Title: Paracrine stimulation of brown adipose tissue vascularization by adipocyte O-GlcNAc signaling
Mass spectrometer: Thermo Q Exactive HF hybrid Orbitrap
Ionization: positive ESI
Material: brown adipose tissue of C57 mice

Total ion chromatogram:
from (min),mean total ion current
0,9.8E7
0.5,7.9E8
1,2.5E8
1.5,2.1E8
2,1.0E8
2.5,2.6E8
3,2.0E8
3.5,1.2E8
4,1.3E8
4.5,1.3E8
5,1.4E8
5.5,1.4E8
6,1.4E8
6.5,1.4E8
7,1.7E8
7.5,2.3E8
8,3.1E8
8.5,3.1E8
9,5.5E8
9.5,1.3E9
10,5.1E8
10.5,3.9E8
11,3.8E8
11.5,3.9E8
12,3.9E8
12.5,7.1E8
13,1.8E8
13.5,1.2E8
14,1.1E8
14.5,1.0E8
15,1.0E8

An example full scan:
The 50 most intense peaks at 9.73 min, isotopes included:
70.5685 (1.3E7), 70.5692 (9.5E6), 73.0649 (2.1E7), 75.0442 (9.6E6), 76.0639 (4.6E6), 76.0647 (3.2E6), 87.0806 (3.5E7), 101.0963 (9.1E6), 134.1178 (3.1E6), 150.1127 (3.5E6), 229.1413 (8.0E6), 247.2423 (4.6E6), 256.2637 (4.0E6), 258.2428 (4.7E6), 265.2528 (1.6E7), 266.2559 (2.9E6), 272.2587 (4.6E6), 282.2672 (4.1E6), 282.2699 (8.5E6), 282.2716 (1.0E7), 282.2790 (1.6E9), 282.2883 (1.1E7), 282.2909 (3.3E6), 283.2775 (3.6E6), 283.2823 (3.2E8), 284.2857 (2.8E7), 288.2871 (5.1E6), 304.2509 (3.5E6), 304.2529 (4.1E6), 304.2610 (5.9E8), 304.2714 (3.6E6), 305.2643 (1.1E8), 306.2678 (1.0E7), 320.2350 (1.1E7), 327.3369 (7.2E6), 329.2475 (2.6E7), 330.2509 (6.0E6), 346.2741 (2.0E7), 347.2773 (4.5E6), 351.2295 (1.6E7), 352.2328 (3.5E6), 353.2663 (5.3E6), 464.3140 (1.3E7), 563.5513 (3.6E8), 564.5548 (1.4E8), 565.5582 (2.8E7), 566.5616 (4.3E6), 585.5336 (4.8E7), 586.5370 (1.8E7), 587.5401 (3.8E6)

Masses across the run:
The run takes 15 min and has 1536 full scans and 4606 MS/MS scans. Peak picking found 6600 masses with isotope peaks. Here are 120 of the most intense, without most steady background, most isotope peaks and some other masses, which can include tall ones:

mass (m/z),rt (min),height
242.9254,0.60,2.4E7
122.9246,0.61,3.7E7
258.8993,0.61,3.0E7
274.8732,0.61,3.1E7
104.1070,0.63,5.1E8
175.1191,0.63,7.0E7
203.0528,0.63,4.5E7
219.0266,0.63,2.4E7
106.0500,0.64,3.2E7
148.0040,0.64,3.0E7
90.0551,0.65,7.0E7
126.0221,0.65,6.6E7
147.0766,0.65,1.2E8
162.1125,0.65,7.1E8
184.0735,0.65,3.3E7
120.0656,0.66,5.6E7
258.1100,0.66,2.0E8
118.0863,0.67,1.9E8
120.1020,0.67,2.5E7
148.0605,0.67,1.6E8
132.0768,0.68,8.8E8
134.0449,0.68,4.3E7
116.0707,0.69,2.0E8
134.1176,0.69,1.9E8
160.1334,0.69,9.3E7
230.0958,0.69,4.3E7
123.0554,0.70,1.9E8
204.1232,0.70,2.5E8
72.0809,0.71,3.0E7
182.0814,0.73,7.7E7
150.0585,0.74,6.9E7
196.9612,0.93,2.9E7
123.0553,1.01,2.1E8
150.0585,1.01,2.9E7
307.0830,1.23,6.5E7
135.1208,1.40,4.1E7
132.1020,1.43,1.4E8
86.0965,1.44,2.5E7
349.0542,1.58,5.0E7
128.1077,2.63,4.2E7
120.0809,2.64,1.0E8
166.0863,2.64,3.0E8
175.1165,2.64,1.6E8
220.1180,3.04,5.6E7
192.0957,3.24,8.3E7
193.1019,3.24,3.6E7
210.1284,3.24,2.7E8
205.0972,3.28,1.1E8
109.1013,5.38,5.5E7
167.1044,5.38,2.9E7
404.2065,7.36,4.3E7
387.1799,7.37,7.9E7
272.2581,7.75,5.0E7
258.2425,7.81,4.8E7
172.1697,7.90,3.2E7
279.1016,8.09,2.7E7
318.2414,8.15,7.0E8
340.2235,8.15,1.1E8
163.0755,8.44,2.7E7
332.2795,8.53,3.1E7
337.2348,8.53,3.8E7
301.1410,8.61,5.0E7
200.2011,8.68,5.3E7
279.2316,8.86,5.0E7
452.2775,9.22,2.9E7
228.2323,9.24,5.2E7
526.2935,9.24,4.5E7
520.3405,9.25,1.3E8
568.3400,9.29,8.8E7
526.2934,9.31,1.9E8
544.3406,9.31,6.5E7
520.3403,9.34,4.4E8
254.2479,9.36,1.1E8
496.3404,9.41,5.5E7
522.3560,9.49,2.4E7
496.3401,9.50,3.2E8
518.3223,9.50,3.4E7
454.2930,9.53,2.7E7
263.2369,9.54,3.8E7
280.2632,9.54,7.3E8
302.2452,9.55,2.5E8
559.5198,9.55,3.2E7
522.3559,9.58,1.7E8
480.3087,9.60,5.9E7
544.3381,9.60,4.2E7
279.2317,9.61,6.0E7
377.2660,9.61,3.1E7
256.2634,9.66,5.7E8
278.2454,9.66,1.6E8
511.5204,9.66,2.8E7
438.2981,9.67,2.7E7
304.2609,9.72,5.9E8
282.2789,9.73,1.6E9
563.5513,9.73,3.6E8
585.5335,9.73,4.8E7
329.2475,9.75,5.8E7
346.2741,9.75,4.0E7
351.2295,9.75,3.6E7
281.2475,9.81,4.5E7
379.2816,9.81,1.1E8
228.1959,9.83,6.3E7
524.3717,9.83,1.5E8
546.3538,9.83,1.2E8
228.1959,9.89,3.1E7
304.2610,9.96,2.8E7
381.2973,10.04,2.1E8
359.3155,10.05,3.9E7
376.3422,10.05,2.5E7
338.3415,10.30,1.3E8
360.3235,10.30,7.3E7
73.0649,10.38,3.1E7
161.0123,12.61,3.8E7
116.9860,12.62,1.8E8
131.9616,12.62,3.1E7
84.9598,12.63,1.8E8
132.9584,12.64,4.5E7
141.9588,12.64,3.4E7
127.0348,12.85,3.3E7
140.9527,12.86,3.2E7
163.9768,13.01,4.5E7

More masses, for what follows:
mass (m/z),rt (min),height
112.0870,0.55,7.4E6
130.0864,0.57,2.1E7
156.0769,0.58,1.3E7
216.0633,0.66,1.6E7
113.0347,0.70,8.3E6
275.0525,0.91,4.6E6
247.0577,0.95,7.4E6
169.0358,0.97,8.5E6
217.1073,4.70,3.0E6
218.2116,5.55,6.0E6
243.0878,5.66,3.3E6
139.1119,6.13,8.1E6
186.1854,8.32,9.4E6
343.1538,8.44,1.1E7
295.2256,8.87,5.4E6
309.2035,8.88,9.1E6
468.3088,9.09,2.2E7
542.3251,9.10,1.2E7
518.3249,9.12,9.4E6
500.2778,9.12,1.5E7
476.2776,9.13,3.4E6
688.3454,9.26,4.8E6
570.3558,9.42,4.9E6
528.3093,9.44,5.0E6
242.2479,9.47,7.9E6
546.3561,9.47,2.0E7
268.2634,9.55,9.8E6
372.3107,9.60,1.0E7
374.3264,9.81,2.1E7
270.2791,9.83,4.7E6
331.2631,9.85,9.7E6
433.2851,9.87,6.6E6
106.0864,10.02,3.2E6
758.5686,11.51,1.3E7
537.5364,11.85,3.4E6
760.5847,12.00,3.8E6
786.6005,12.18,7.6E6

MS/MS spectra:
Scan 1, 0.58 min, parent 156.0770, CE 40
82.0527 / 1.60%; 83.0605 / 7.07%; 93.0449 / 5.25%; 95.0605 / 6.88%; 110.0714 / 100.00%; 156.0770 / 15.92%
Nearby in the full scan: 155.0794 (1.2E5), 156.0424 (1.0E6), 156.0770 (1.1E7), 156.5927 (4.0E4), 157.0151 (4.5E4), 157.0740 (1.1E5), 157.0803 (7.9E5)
[M+H]+ of histidine (C6H9N3O2); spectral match. NC(Cc1cnc[nH]1)C(=O)O.
Fragment ions: 83.0605 = C4H7N2+ (*Cc1cnc[nH]1); 93.0449 = C5H5N2+ (CH5NO2 lost); 95.0605 = C5H7N2+ (CH3NO2 lost); 110.0714 = C5H8N3+ histidine immonium; 156.0770 = C6H10N3O2+ (precursor)

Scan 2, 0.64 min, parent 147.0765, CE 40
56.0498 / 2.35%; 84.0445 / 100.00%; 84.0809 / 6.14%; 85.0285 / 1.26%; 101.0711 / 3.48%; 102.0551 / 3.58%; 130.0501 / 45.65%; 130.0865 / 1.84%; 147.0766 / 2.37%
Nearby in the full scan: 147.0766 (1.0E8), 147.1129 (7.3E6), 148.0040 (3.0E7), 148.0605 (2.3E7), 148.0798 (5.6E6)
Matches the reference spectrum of Glutamine. Formula C5H10N2O3, ion [M+H]+, structure C(CC(=N)O)C(N)C(=O)O.
Fragment ions: 56.0498 = C3H6N+ (C2H5NO3 lost); 84.0445 = C4H6NO+ (CH5NO2 lost); 85.0285 = C4H5O2+ (CH6N2O lost); 101.0711 = C4H9N2O+ (CH2O2 lost); 102.0551 = C4H8NO2+ (CH3NO lost); 130.0501 = C5H8NO3+ (NH3 lost); 147.0766 = C5H11N2O3+ (precursor)

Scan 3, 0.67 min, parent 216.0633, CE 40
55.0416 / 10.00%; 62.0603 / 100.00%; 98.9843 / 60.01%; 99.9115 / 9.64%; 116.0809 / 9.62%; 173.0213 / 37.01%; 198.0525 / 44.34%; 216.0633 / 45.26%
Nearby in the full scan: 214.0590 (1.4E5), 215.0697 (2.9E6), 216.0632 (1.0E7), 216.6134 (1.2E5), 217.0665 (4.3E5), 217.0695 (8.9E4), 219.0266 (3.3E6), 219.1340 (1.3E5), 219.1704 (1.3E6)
[M+H]+ of C5H14NO6P, probably glycerol-3-phosphoethanolamine, NCCOP(=O)(O)OCC(O)CO. Confidence 0.87. Likely class: Glycerophospholipids.
Fragment ions: 62.0603 = C2H8NO+; 98.9843 = H4O4P+; 173.0213 = C3H10O6P+ (C2H5N lost); 198.0525 = C5H13NO5P+ (H2O lost); 216.0633 = C5H15NO6P+ (precursor)
Chance of each structure for C5H14NO6P [M+H]+: glycerol-3-phosphoethanolamine, NCCOP(=O)(O)OCC(O)CO, p=87%; none of these, p=13%

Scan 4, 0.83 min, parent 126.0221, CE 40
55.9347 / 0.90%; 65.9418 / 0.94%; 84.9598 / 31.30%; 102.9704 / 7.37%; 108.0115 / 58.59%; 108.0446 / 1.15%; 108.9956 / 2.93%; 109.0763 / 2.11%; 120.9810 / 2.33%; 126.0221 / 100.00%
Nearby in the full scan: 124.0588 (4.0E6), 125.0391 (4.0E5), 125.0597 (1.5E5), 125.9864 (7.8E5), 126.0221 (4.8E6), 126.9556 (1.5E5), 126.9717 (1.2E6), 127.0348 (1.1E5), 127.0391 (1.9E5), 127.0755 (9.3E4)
Best structure, with high confidence: Taurine, NCCS(=O)(=O)O (C2H7NO3S, [M+H]+). Confidence 0.95. Likely class: Organic sulfonic acids and derivatives.
Fragment ions: 108.0115 = C2H6NO2S+ (H2O lost); 108.9956 = C2H5O3S+ (NH3 lost); 126.0221 = C2H8NO3S+ (precursor)
Chance of each structure for C2H7NO3S [M+H]+: Taurine, NCCS(=O)(=O)O, p=95%; none of these, p=5%

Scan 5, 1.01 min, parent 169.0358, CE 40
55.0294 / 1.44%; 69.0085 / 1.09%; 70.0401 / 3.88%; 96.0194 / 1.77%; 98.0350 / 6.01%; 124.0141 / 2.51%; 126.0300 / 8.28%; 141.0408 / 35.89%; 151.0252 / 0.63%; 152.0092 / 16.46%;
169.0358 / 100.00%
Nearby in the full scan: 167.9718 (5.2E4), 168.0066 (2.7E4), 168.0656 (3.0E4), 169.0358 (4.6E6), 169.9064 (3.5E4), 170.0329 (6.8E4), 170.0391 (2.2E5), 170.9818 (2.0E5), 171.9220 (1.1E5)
Putatively Uric acid (C5H4N4O3, [M+H]+): Oc1nc(O)c2nc(O)[nH]c2n1.
Fragment ions: 96.0194 = C3H2N3O+ (C2H3NO2 lost); 98.0350 = C3H4N3O+ (C2HNO2 lost); 124.0141 = C4H2N3O2+ (CH3NO lost); 126.0300 = C4H4N3O2+ (HNCO lost); 141.0408 = C4H5N4O2+ (CO lost); 151.0252 = C5H3N4O2+ (H2O lost); 169.0358 = C5H5N4O3+ (precursor)

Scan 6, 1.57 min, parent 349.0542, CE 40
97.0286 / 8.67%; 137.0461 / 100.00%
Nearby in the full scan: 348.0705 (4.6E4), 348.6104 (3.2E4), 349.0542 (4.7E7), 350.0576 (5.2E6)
[M+H]+ of C10H13N4O8P, probably Inosine-5'-monophosphate, O=c1nc[nH]c2c1ncn2C1OC(COP(=O)(O)O)C(O)C1O. Confidence 0.88. Likely class: Purine nucleotides.
Fragment ions: 97.0286 = C5H5O2+; 137.0461 = C5H5N4O+ (*n1cnc2c(=O)nc[nH]c21)
Chance of each structure for C10H13N4O8P [M+H]+: Inosine-5'-monophosphate, O=c1nc[nH]c2c1ncn2C1OC(COP(=O)(O)O)C(O)C1O, p=88%; none of these, p=12%

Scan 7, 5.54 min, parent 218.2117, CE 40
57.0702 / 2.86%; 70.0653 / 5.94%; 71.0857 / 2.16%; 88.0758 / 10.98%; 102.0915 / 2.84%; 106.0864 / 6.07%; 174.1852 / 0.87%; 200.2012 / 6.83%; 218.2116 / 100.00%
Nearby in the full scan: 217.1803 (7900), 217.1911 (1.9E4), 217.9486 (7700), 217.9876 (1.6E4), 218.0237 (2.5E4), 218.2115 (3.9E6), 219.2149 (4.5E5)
Tentatively 2-[2-hydroxyethyl(octyl)amino]ethanol, CCCCCCCCN(CCO)CCO (C12H27NO2, [M+H]+). Confidence 0.60. Likely class: Organonitrogen compounds.
Fragment ions: 57.0702 = C4H9+; 70.0653 = C4H8N+; 71.0857 = C5H11+; 88.0758 = C4H10NO+; 102.0915 = C5H12NO+; 106.0864 = C4H12NO2+; 174.1852 = C10H24NO+ (C2H4O lost); 200.2012 = C12H26NO+ (H2O lost); 218.2116 = C12H28NO2+ (precursor)
Chance of each structure: 2-[2-hydroxyethyl(octyl)amino]ethanol, CCCCCCCCN(CCO)CCO as [M+H]+, p=60%; Dodecanoic acid, CCCCCCCCCCCC(=O)O as [M+NH4]+, p=7%; none of these, p=33%

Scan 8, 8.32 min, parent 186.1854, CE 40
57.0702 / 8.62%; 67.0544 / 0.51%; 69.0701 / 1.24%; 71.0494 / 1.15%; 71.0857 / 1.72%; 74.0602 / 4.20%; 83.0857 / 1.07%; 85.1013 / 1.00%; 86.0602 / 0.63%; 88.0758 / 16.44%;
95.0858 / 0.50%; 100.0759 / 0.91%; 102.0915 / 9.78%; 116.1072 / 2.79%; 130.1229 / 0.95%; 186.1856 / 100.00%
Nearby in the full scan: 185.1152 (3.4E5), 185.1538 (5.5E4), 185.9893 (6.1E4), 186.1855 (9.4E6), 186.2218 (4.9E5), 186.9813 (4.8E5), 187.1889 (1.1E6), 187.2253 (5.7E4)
Likely undecanamide, CCCCCCCCCCC(N)=O or a close isomer (C11H23NO, [M+H]+). Confidence 0.73.
Fragment ions: 57.0702 = C4H9+; 69.0701 = C5H9+; 71.0494 = C4H7O+; 71.0857 = C5H11+; 74.0602 = C3H8NO+; 83.0857 = C6H11+; 85.1013 = C6H13+; 88.0758 = C4H10NO+ (C7H14 lost); 100.0759 = C5H10NO+ (C6H14 lost); 102.0915 = C5H12NO+ (C6H12 lost); 116.1072 = C6H14NO+ (C5H10 lost); 130.1229 = C7H16NO+ (C4H8 lost); 186.1856 = C11H24NO+ (precursor)

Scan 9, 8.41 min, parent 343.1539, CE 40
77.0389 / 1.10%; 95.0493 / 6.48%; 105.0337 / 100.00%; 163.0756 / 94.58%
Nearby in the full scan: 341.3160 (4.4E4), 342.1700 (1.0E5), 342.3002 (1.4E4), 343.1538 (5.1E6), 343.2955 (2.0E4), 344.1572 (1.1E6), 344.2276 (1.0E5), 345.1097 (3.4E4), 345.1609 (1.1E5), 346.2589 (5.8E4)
Tentatively Di(propylene glycol) dibenzoate, CC(COCC(C)OC(=O)c1ccccc1)OC(=O)c1ccccc1 (C20H22O5, [M+H]+). Confidence 0.52. Likely class: Benzene and substituted derivatives.
Fragment ions: 95.0493 = C6H7O+; 105.0337 = C7H5O+; 163.0756 = C10H11O2+
Chance of each structure for C20H22O5 [M+H]+: Di(propylene glycol) dibenzoate, CC(COCC(C)OC(=O)c1ccccc1)OC(=O)c1ccccc1, p=52%; 2-(2-benzoyloxypropoxy)propyl benzoate, CC(COC(=O)c1ccccc1)OCC(C)OC(=O)c1ccccc1, p=22%; 3-(3-benzoyloxypropoxy)propyl benzoate, O=C(OCCCOCCCOC(=O)c1ccccc1)c1ccccc1, p=12%; 2-(1-benzoyloxypropan-2-yloxy)propyl benzoate, CC(COC(=O)c1ccccc1)OC(C)COC(=O)c1ccccc1, p=6%; none of these, p=8%

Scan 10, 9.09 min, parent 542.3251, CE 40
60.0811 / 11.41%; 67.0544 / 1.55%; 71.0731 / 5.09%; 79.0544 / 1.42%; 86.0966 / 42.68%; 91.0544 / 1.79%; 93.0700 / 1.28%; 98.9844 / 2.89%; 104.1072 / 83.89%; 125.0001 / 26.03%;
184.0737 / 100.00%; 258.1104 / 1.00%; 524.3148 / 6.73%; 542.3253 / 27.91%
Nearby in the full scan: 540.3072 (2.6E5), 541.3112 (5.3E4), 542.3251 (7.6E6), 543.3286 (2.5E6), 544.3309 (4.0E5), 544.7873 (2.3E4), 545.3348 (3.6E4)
[M+H]+ of LPC 20:5, C28H48NO7P (rule-based lipid annotation). The chain is known only by its carbons and double bonds.
Fragment ions: 60.0811 = C3H10N+; 86.0966 = C5H12N+; 104.1072 = C5H14NO+; 125.0001 = C2H6O4P+; 184.0737 = C5H15NO4P+; 524.3148 = C28H47NO6P+ (H2O lost); 542.3253 = C28H49NO7P+ (precursor)

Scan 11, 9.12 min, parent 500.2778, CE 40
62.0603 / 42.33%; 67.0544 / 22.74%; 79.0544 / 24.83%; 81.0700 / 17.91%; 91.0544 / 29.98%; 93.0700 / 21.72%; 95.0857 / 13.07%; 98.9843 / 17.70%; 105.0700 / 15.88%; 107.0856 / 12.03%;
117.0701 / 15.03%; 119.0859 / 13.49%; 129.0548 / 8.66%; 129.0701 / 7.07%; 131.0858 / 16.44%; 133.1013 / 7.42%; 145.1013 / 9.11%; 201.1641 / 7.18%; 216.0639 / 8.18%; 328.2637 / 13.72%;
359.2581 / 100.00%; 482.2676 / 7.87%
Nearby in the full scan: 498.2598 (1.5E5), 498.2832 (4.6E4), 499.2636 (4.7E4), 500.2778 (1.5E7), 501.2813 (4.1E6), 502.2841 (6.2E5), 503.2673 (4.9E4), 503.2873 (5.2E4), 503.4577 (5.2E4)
Level 3: LPE 20:5 | C25H42NO7P | [M+H]+. The chain is known only by its carbons and double bonds.
Fragment ions: 62.0603 = C2H8NO+; 67.0544 = C5H7+; 79.0544 = C6H7+; 81.0700 = C6H9+; 91.0544 = C7H7+; 93.0700 = C7H9+; 95.0857 = C7H11+; 98.9843 = H4O4P+; 105.0700 = C8H9+; 107.0856 = C8H11+; 117.0701 = C9H9+; 119.0859 = C9H11+; 129.0548 = C6H9O3+; 129.0701 = C10H9+; 131.0858 = C10H11+; 133.1013 = C10H13+; 145.1013 = C11H13+; 201.1641 = C15H21+; 216.0639 = C5H15NO6P+; 328.2637 = C22H34NO+; 359.2581 = C23H35O3+; 482.2676 = C25H41NO6P+ (H2O lost)

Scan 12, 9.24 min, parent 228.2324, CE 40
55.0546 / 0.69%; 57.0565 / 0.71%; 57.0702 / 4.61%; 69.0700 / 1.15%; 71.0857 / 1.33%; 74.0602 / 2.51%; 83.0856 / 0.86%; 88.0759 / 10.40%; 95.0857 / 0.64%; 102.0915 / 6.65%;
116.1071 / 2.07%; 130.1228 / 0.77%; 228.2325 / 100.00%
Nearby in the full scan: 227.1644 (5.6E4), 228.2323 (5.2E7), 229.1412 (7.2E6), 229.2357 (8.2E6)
Tetradecanamide, CCCCCCCCCCCCCC(N)=O or a close isomer (C14H29NO, [M+H]+). Confidence 0.93. Likely class: Fatty Acyls.
Fragment ions: 55.0546 = C4H7+; 57.0702 = C4H9+; 69.0700 = C5H9+; 71.0857 = C5H11+; 74.0602 = C3H8NO+; 83.0856 = C6H11+; 88.0759 = C4H10NO+; 95.0857 = C7H11+; 102.0915 = C5H12NO+; 116.1071 = C6H14NO+; 130.1228 = C7H16NO+ (C7H14 lost); 228.2325 = C14H30NO+ (precursor)

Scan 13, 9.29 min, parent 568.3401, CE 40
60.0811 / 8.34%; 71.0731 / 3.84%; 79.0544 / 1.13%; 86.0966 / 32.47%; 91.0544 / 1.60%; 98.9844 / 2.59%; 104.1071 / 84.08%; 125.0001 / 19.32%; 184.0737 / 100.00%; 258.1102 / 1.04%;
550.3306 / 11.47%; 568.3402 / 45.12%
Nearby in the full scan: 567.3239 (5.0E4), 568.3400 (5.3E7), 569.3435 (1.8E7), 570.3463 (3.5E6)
Lipid: LPC 22:6 (C30H50NO7P, [M+H]+). The chain is known only by its carbons and double bonds.
Fragment ions: 60.0811 = C3H10N+; 86.0966 = C5H12N+; 104.1071 = C5H14NO+; 125.0001 = C2H6O4P+; 184.0737 = C5H15NO4P+; 550.3306 = C30H49NO6P+ (H2O lost); 568.3402 = C30H51NO7P+ (precursor)

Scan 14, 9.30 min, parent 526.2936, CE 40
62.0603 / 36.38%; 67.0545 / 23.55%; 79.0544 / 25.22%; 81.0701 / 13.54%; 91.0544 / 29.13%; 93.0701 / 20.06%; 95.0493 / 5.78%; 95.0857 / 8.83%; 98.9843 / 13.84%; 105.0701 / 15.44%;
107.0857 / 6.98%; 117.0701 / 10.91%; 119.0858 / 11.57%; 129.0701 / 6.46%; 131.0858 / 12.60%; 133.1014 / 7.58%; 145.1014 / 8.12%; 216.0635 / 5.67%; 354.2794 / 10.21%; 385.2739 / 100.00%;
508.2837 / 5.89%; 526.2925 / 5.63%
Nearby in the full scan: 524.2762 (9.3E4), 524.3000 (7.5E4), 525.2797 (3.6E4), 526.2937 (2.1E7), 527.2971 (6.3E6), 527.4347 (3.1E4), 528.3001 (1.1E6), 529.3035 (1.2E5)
Fragments are those of a lysophosphatidylethanolamine. Mass fits LPE 22:6, C27H44NO7P, as [M+H]+.
Fragment ions: 62.0603 = C2H8NO+; 67.0545 = C5H7+; 79.0544 = C6H7+; 81.0701 = C6H9+; 91.0544 = C7H7+; 93.0701 = C7H9+; 95.0493 = C6H7O+; 95.0857 = C7H11+; 98.9843 = H4O4P+; 105.0701 = C8H9+; 107.0857 = C8H11+; 117.0701 = C9H9+; 119.0858 = C9H11+; 129.0701 = C10H9+; 131.0858 = C10H11+; 133.1014 = C10H13+; 145.1014 = C11H13+; 216.0635 = C5H15NO6P+; 354.2794 = C24H36NO+; 385.2739 = C25H37O3+; 508.2837 = C27H43NO6P+ (H2O lost); 526.2925 = C27H45NO7P+ (precursor)

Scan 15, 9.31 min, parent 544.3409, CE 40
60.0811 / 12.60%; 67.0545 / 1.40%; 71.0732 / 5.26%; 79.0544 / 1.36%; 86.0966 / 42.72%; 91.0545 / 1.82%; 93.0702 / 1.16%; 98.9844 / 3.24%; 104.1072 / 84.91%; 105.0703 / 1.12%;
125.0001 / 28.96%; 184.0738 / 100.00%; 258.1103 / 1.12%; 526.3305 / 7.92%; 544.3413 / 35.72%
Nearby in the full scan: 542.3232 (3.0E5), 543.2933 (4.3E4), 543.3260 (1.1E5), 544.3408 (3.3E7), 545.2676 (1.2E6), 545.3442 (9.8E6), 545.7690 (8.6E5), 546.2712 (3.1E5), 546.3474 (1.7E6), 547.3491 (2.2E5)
Lipid: LPC 20:4 (C28H50NO7P, [M+H]+). Double-bond position and branching are not determined.
Fragment ions: 60.0811 = C3H10N+; 86.0966 = C5H12N+; 104.1072 = C5H14NO+; 125.0001 = C2H6O4P+; 184.0738 = C5H15NO4P+; 526.3305 = C28H49NO6P+ (H2O lost); 544.3413 = C28H51NO7P+ (precursor)

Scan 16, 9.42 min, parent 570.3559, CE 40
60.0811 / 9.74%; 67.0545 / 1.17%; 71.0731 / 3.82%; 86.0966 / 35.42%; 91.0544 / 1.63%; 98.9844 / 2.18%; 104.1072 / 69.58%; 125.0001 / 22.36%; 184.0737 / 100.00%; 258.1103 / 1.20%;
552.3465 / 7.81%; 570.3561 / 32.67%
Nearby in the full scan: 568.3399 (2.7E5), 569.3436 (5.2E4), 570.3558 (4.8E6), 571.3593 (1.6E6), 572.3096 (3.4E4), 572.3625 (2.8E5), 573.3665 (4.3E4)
Fragments are those of a lysophosphatidylcholine. Mass fits LPC 22:5, C30H52NO7P, as [M+H]+. The chain is known only by its carbons and double bonds.
Fragment ions: 60.0811 = C3H10N+; 86.0966 = C5H12N+; 104.1072 = C5H14NO+; 125.0001 = C2H6O4P+; 184.0737 = C5H15NO4P+; 552.3465 = C30H51NO6P+ (H2O lost); 570.3561 = C30H53NO7P+ (precursor)

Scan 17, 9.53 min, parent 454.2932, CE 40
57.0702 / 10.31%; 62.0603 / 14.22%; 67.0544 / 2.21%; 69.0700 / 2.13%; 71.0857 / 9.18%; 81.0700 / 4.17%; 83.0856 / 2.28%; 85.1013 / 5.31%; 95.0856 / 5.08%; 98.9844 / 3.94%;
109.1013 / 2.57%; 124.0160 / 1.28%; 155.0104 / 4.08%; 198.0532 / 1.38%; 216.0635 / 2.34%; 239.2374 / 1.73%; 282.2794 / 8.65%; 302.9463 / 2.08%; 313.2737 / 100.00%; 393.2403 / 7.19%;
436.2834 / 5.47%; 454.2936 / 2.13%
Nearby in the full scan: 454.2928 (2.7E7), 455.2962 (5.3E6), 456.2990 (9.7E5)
Lipid: LPE 16:0 (C21H44NO7P, [M+H]+). The spectrum gives chain length, not branching or attachment site.
Fragment ions: 57.0702 = C4H9+; 62.0603 = C2H8NO+; 71.0857 = C5H11+; 81.0700 = C6H9+; 85.1013 = C6H13+; 95.0856 = C7H11+; 155.0104 = C3H8O5P+; 282.2794 = C18H36NO+; 313.2737 = C19H37O3+; 393.2403 = C19H38O6P+ (C2H7NO lost); 436.2834 = C21H43NO6P+ (H2O lost); 454.2936 = C21H45NO7P+ (precursor)

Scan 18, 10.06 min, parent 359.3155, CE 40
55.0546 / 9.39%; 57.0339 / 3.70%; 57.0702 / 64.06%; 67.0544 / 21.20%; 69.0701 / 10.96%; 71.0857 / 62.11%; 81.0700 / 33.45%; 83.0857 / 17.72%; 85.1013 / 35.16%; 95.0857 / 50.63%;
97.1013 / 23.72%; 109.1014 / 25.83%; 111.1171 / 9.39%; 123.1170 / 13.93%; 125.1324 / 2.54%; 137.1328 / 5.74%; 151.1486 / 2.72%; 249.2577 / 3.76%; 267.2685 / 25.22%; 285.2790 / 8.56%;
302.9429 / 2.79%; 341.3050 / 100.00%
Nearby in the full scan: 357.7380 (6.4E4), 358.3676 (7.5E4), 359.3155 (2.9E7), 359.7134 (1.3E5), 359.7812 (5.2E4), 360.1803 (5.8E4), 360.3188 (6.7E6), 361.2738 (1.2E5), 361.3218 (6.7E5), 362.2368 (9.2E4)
Lipid MG 18:0 (C21H42O4, [M+H]+), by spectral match. Branching and the place of the chain on the backbone are not determined. Compound class: monoacylglycerol.
Fragment ions: 55.0546 = C4H7+; 57.0339 = C3H5O+; 57.0702 = C4H9+; 67.0544 = C5H7+; 69.0701 = C5H9+; 71.0857 = C5H11+; 81.0700 = C6H9+; 83.0857 = C6H11+; 85.1013 = C6H13+; 95.0857 = C7H11+; 97.1013 = C7H13+; 109.1014 = C8H13+; 111.1171 = C8H15+; 123.1170 = C9H15+; 125.1324 = C9H17+; 137.1328 = C10H17+; 151.1486 = C11H19+; 249.2577 = C18H33+; 267.2685 = C18H35O+ (C3H8O3 lost); 285.2790 = C18H37O2+ (C3H6O2 lost); 341.3050 = C21H41O3+ (H2O lost)

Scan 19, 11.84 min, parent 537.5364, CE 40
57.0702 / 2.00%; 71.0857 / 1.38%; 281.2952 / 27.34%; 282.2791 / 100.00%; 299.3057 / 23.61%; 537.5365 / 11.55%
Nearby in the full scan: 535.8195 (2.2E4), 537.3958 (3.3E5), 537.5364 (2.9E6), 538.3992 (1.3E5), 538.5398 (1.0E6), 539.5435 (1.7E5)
Likely N-[2-(hexadecanoylamino)ethyl]hexadecanamide, CCCCCCCCCCCCCCCC(=O)NCCNC(=O)CCCCCCCCCCCCCCC or a close isomer (C34H68N2O2, [M+H]+). Confidence 0.73. Likely class: Fatty Acyls.
Fragment ions: 281.2952 = C18H37N2+; 282.2791 = C18H36NO+; 299.3057 = C18H39N2O+; 537.5365 = C34H69N2O2+ (precursor)

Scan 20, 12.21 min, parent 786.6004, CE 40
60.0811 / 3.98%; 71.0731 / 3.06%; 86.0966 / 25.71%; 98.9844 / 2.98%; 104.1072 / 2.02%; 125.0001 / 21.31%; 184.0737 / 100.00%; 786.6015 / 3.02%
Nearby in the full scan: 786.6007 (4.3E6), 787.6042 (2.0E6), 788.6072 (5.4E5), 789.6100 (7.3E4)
Level 3: PC 36:2 | C44H84NO8P | [M+H]+. Only the total of carbons and double bonds is known.
Fragment ions: 86.0966 = C5H12N+; 125.0001 = C2H6O4P+; 184.0737 = C5H15NO4P+; 786.6015 = C44H85NO8P+ (precursor)

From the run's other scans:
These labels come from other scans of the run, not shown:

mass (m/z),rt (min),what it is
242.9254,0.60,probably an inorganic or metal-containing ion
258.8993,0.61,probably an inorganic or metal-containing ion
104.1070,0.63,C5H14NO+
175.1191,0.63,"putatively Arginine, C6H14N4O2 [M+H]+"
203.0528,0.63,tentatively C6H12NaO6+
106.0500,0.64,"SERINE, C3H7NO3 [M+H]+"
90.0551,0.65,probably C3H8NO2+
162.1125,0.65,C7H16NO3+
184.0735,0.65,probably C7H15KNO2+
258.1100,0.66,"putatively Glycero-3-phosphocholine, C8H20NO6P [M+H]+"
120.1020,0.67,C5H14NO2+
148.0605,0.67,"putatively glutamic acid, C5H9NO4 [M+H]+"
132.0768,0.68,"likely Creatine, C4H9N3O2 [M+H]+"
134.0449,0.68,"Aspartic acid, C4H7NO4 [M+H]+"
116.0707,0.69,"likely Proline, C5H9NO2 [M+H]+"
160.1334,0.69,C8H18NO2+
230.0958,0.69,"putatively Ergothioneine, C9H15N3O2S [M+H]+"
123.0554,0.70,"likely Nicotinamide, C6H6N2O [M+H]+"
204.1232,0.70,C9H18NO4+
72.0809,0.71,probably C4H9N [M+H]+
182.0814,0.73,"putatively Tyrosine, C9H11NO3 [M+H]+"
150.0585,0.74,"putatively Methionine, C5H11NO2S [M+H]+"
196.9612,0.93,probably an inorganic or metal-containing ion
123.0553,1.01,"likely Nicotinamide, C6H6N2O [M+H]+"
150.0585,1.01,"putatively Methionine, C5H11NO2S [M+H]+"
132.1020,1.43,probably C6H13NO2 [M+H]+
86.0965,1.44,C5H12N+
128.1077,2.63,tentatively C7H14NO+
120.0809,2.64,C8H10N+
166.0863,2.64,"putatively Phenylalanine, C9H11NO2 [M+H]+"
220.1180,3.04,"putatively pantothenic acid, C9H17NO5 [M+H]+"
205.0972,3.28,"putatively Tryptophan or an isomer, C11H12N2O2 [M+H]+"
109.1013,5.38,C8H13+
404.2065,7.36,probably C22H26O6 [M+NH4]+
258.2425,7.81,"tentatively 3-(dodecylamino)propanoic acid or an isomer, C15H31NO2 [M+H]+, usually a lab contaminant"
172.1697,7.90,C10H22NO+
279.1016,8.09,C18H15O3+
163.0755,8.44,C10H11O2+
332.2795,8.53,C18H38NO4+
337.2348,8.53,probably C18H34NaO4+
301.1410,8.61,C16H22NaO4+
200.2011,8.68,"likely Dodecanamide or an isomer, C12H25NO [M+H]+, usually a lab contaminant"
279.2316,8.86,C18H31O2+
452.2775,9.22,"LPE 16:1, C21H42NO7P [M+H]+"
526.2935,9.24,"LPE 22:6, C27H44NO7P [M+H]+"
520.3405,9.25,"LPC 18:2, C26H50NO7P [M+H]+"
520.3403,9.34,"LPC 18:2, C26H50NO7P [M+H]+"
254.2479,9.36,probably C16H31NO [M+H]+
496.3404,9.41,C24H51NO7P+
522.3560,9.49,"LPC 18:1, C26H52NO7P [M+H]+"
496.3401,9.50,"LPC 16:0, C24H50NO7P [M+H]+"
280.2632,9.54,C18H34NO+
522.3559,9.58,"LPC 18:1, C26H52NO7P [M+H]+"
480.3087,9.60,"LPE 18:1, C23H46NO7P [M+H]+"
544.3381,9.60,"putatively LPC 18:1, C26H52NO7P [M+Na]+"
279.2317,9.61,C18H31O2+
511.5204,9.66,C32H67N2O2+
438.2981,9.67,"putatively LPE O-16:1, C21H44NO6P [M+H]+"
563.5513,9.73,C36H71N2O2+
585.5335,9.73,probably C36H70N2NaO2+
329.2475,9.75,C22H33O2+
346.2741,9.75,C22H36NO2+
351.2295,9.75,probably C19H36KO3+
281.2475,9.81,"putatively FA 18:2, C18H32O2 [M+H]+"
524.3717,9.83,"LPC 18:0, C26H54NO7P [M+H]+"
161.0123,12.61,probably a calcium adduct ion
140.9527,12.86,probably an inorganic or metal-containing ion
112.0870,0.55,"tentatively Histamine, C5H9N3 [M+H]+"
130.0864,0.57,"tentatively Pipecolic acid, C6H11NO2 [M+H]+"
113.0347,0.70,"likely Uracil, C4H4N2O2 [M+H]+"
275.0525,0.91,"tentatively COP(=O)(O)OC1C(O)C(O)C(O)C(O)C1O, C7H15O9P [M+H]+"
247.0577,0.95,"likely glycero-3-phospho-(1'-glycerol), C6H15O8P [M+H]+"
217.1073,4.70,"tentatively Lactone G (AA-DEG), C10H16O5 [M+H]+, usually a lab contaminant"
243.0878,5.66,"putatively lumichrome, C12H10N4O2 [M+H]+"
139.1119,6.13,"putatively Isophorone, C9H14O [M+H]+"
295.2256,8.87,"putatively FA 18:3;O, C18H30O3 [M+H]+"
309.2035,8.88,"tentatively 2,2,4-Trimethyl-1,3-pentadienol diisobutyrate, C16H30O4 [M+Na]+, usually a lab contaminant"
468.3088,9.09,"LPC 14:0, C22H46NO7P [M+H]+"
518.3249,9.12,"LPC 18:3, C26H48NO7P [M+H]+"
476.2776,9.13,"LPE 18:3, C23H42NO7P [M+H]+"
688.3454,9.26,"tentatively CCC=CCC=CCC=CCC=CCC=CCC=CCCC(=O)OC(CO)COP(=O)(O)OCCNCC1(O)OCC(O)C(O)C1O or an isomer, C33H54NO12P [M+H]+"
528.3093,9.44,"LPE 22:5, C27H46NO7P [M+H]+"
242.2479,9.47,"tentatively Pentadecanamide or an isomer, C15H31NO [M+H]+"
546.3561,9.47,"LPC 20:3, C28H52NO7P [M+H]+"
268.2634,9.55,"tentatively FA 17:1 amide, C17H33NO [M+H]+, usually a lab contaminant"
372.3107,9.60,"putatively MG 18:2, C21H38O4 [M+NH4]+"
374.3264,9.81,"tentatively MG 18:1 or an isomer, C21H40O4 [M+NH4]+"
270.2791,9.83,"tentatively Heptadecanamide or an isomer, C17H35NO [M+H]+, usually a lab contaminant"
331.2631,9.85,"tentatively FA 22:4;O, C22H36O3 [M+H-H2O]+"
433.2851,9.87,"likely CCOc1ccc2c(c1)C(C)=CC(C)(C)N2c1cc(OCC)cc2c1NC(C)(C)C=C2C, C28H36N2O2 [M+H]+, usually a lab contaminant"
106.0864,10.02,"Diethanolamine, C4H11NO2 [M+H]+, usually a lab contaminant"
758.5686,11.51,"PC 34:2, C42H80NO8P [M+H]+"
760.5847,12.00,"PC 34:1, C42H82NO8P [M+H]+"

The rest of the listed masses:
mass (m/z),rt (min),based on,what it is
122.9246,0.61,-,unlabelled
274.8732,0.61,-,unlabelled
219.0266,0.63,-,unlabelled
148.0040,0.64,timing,probably [M+Na]+ of the molecule that gives 126.0221 (Taurine)
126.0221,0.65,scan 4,"Taurine, C2H7NO3S [M+H]+"
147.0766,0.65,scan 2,"putatively Glutamine, C5H10N2O3 [M+H]+"
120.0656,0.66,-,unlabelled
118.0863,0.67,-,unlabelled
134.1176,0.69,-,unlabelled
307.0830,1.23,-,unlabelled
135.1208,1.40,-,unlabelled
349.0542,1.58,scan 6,"likely Inosine-5'-monophosphate, C10H13N4O8P [M+H]+"
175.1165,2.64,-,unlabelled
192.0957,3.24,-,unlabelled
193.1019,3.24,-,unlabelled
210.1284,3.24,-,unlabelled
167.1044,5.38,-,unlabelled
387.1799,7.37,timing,probably [M+H]+ of the molecule that gives 404.2065 (C22H26O6)
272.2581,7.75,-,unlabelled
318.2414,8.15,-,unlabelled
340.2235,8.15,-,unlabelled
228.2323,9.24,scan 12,"Tetradecanamide or an isomer, C14H29NO [M+H]+, usually a lab contaminant"
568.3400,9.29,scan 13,"LPC 22:6, C30H50NO7P [M+H]+"
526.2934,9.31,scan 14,"LPE 22:6, C27H44NO7P [M+H]+"
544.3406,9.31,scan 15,"LPC 20:4, C28H50NO7P [M+H]+"
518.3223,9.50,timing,probably [M+Na]+ of the molecule that gives 496.3401 (LPC 16:0)
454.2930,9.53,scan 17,"LPE 16:0, C21H44NO7P [M+H]+"
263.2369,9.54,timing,probably [M+H-NH3]+ of the molecule that gives 280.2632 (C18H33NO)
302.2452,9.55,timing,probably [M+Na]+ of the molecule that gives 280.2632 (C18H33NO)
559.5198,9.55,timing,probably [2M+H]+ of the molecule that gives 280.2632 (C18H33NO)
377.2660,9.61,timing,probably [M+Na]+ of the molecule that gives 372.3107 (putatively MG 18:2)
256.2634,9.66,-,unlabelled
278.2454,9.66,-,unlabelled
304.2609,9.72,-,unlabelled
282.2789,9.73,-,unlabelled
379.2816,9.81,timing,probably [M+Na]+ of the molecule that gives 374.3264 (tentatively MG 18:1 or an isomer)
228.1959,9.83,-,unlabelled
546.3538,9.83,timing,probably [M+Na]+ of the molecule that gives 524.3717 (LPC 18:0)
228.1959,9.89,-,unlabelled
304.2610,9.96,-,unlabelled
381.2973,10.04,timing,probably [M+Na]+ of the molecule that gives 359.3155 (putatively MG 18:0)
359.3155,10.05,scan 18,"putatively MG 18:0, C21H42O4 [M+H]+"
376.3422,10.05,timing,probably [M+NH4]+ of the molecule that gives 359.3155 (putatively MG 18:0)
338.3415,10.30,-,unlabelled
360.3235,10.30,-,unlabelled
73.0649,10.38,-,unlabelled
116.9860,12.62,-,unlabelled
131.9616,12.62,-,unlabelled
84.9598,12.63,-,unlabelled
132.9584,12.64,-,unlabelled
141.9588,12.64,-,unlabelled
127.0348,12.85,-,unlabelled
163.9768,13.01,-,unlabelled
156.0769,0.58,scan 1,"putatively histidine, C6H9N3O2 [M+H]+"
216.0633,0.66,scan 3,"likely glycerol-3-phosphoethanolamine, C5H14NO6P [M+H]+"
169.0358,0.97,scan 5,"putatively Uric acid, C5H4N4O3 [M+H]+"
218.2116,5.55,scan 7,"tentatively 2-[2-hydroxyethyl(octyl)amino]ethanol, C12H27NO2 [M+H]+, usually a lab contaminant"
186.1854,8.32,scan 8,"likely undecanamide or an isomer, C11H23NO [M+H]+"
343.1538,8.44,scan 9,"tentatively Di(propylene glycol) dibenzoate, C20H22O5 [M+H]+, usually a lab contaminant"
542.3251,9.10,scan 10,"LPC 20:5, C28H48NO7P [M+H]+"
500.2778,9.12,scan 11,"LPE 20:5, C25H42NO7P [M+H]+"
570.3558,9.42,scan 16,"LPC 22:5, C30H52NO7P [M+H]+"
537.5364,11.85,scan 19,"likely N-[2-(hexadecanoylamino)ethyl]hexadecanamide or an isomer, C34H68N2O2 [M+H]+, usually a lab contaminant"
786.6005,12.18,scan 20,"PC 36:2, C44H84NO8P [M+H]+"

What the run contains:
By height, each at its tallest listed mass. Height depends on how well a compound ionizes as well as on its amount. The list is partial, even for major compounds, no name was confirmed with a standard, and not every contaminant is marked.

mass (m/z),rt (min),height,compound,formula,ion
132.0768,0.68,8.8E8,likely Creatine,C4H9N3O2,[M+H]+
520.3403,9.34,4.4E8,LPC 18:2,C26H50NO7P,[M+H]+
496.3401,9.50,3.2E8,LPC 16:0,C24H50NO7P,[M+H]+
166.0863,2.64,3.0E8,putatively Phenylalanine,C9H11NO2,[M+H]+
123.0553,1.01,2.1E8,likely Nicotinamide,C6H6N2O,[M+H]+
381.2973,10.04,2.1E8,putatively MG 18:0,C21H42O4,probably [M+Na]+
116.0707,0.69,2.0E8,likely Proline,C5H9NO2,[M+H]+
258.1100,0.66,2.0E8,putatively Glycero-3-phosphocholine,C8H20NO6P,[M+H]+
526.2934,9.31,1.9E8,LPE 22:6,C27H44NO7P,[M+H]+
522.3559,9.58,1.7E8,LPC 18:1,C26H52NO7P,[M+H]+
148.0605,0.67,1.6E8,putatively glutamic acid,C5H9NO4,[M+H]+
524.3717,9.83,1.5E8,LPC 18:0,C26H54NO7P,[M+H]+
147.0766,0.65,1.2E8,putatively Glutamine,C5H10N2O3,[M+H]+
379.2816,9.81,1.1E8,tentatively MG 18:1 or an isomer,C21H40O4,probably [M+Na]+
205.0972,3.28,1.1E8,putatively Tryptophan or an isomer,C11H12N2O2,[M+H]+
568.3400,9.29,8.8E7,LPC 22:6,C30H50NO7P,[M+H]+
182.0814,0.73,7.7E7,putatively Tyrosine,C9H11NO3,[M+H]+
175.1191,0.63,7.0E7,putatively Arginine,C6H14N4O2,[M+H]+
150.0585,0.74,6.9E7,putatively Methionine,C5H11NO2S,[M+H]+
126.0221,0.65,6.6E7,Taurine,C2H7NO3S,[M+H]+
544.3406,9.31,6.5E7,LPC 20:4,C28H50NO7P,[M+H]+
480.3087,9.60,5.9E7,LPE 18:1,C23H46NO7P,[M+H]+
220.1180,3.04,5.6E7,putatively pantothenic acid,C9H17NO5,[M+H]+
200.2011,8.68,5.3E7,"likely Dodecanamide or an isomer, usually a lab contaminant",C12H25NO,[M+H]+
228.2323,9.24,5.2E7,"Tetradecanamide or an isomer, usually a lab contaminant",C14H29NO,[M+H]+
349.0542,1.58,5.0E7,likely Inosine-5'-monophosphate,C10H13N4O8P,[M+H]+
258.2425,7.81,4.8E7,"tentatively 3-(dodecylamino)propanoic acid or an isomer, usually a lab contaminant",C15H31NO2,[M+H]+
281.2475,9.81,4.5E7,putatively FA 18:2,C18H32O2,[M+H]+
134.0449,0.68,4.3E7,Aspartic acid,C4H7NO4,[M+H]+
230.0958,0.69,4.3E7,putatively Ergothioneine,C9H15N3O2S,[M+H]+
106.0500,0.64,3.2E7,SERINE,C3H7NO3,[M+H]+
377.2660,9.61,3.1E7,putatively MG 18:2,C21H38O4,probably [M+Na]+
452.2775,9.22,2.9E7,LPE 16:1,C21H42NO7P,[M+H]+
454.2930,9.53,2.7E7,LPE 16:0,C21H44NO7P,[M+H]+
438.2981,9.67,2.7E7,putatively LPE O-16:1,C21H44NO6P,[M+H]+
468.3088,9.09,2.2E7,LPC 14:0,C22H46NO7P,[M+H]+
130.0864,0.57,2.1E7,tentatively Pipecolic acid,C6H11NO2,[M+H]+
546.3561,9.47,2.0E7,LPC 20:3,C28H52NO7P,[M+H]+
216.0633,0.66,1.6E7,likely glycerol-3-phosphoethanolamine,C5H14NO6P,[M+H]+
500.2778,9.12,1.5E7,LPE 20:5,C25H42NO7P,[M+H]+
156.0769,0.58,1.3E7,putatively histidine,C6H9N3O2,[M+H]+
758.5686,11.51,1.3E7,PC 34:2,C42H80NO8P,[M+H]+
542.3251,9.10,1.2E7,LPC 20:5,C28H48NO7P,[M+H]+
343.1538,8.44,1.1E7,"tentatively Di(propylene glycol) dibenzoate, usually a lab contaminant",C20H22O5,[M+H]+
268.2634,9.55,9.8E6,"tentatively FA 17:1 amide, usually a lab contaminant",C17H33NO,[M+H]+
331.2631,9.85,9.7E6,tentatively FA 22:4;O,C22H36O3,[M+H-H2O]+
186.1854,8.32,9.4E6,likely undecanamide or an isomer,C11H23NO,[M+H]+
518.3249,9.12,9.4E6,LPC 18:3,C26H48NO7P,[M+H]+
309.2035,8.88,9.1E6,"tentatively 2,2,4-Trimethyl-1,3-pentadienol diisobutyrate, usually a lab contaminant",C16H30O4,[M+Na]+
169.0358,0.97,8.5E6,putatively Uric acid,C5H4N4O3,[M+H]+
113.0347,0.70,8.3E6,likely Uracil,C4H4N2O2,[M+H]+
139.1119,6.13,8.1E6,putatively Isophorone,C9H14O,[M+H]+
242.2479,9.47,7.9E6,tentatively Pentadecanamide or an isomer,C15H31NO,[M+H]+
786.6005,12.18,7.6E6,PC 36:2,C44H84NO8P,[M+H]+
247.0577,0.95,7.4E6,likely glycero-3-phospho-(1'-glycerol),C6H15O8P,[M+H]+
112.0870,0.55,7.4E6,tentatively Histamine,C5H9N3,[M+H]+
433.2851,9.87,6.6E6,"likely CCOc1ccc2c(c1)C(C)=CC(C)(C)N2c1cc(OCC)cc2c1NC(C)(C)C=C2C, usually a lab contaminant",C28H36N2O2,[M+H]+
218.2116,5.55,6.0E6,"tentatively 2-[2-hydroxyethyl(octyl)amino]ethanol, usually a lab contaminant",C12H27NO2,[M+H]+
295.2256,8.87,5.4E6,putatively FA 18:3;O,C18H30O3,[M+H]+
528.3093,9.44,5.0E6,LPE 22:5,C27H46NO7P,[M+H]+
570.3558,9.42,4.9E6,LPC 22:5,C30H52NO7P,[M+H]+
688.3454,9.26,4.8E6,tentatively CCC=CCC=CCC=CCC=CCC=CCC=CCCC(=O)OC(CO)COP(=O)(O)OCCNCC1(O)OCC(O)C(O)C1O or an isomer,C33H54NO12P,[M+H]+
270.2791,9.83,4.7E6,"tentatively Heptadecanamide or an isomer, usually a lab contaminant",C17H35NO,[M+H]+
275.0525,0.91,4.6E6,tentatively COP(=O)(O)OC1C(O)C(O)C(O)C(O)C1O,C7H15O9P,[M+H]+
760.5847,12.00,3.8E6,PC 34:1,C42H82NO8P,[M+H]+
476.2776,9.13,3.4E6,LPE 18:3,C23H42NO7P,[M+H]+
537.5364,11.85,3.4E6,"likely N-[2-(hexadecanoylamino)ethyl]hexadecanamide or an isomer, usually a lab contaminant",C34H68N2O2,[M+H]+
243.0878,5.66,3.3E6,putatively lumichrome,C12H10N4O2,[M+H]+
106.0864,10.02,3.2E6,"Diethanolamine, usually a lab contaminant",C4H11NO2,[M+H]+
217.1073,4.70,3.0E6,"tentatively Lactone G (AA-DEG), usually a lab contaminant",C10H16O5,[M+H]+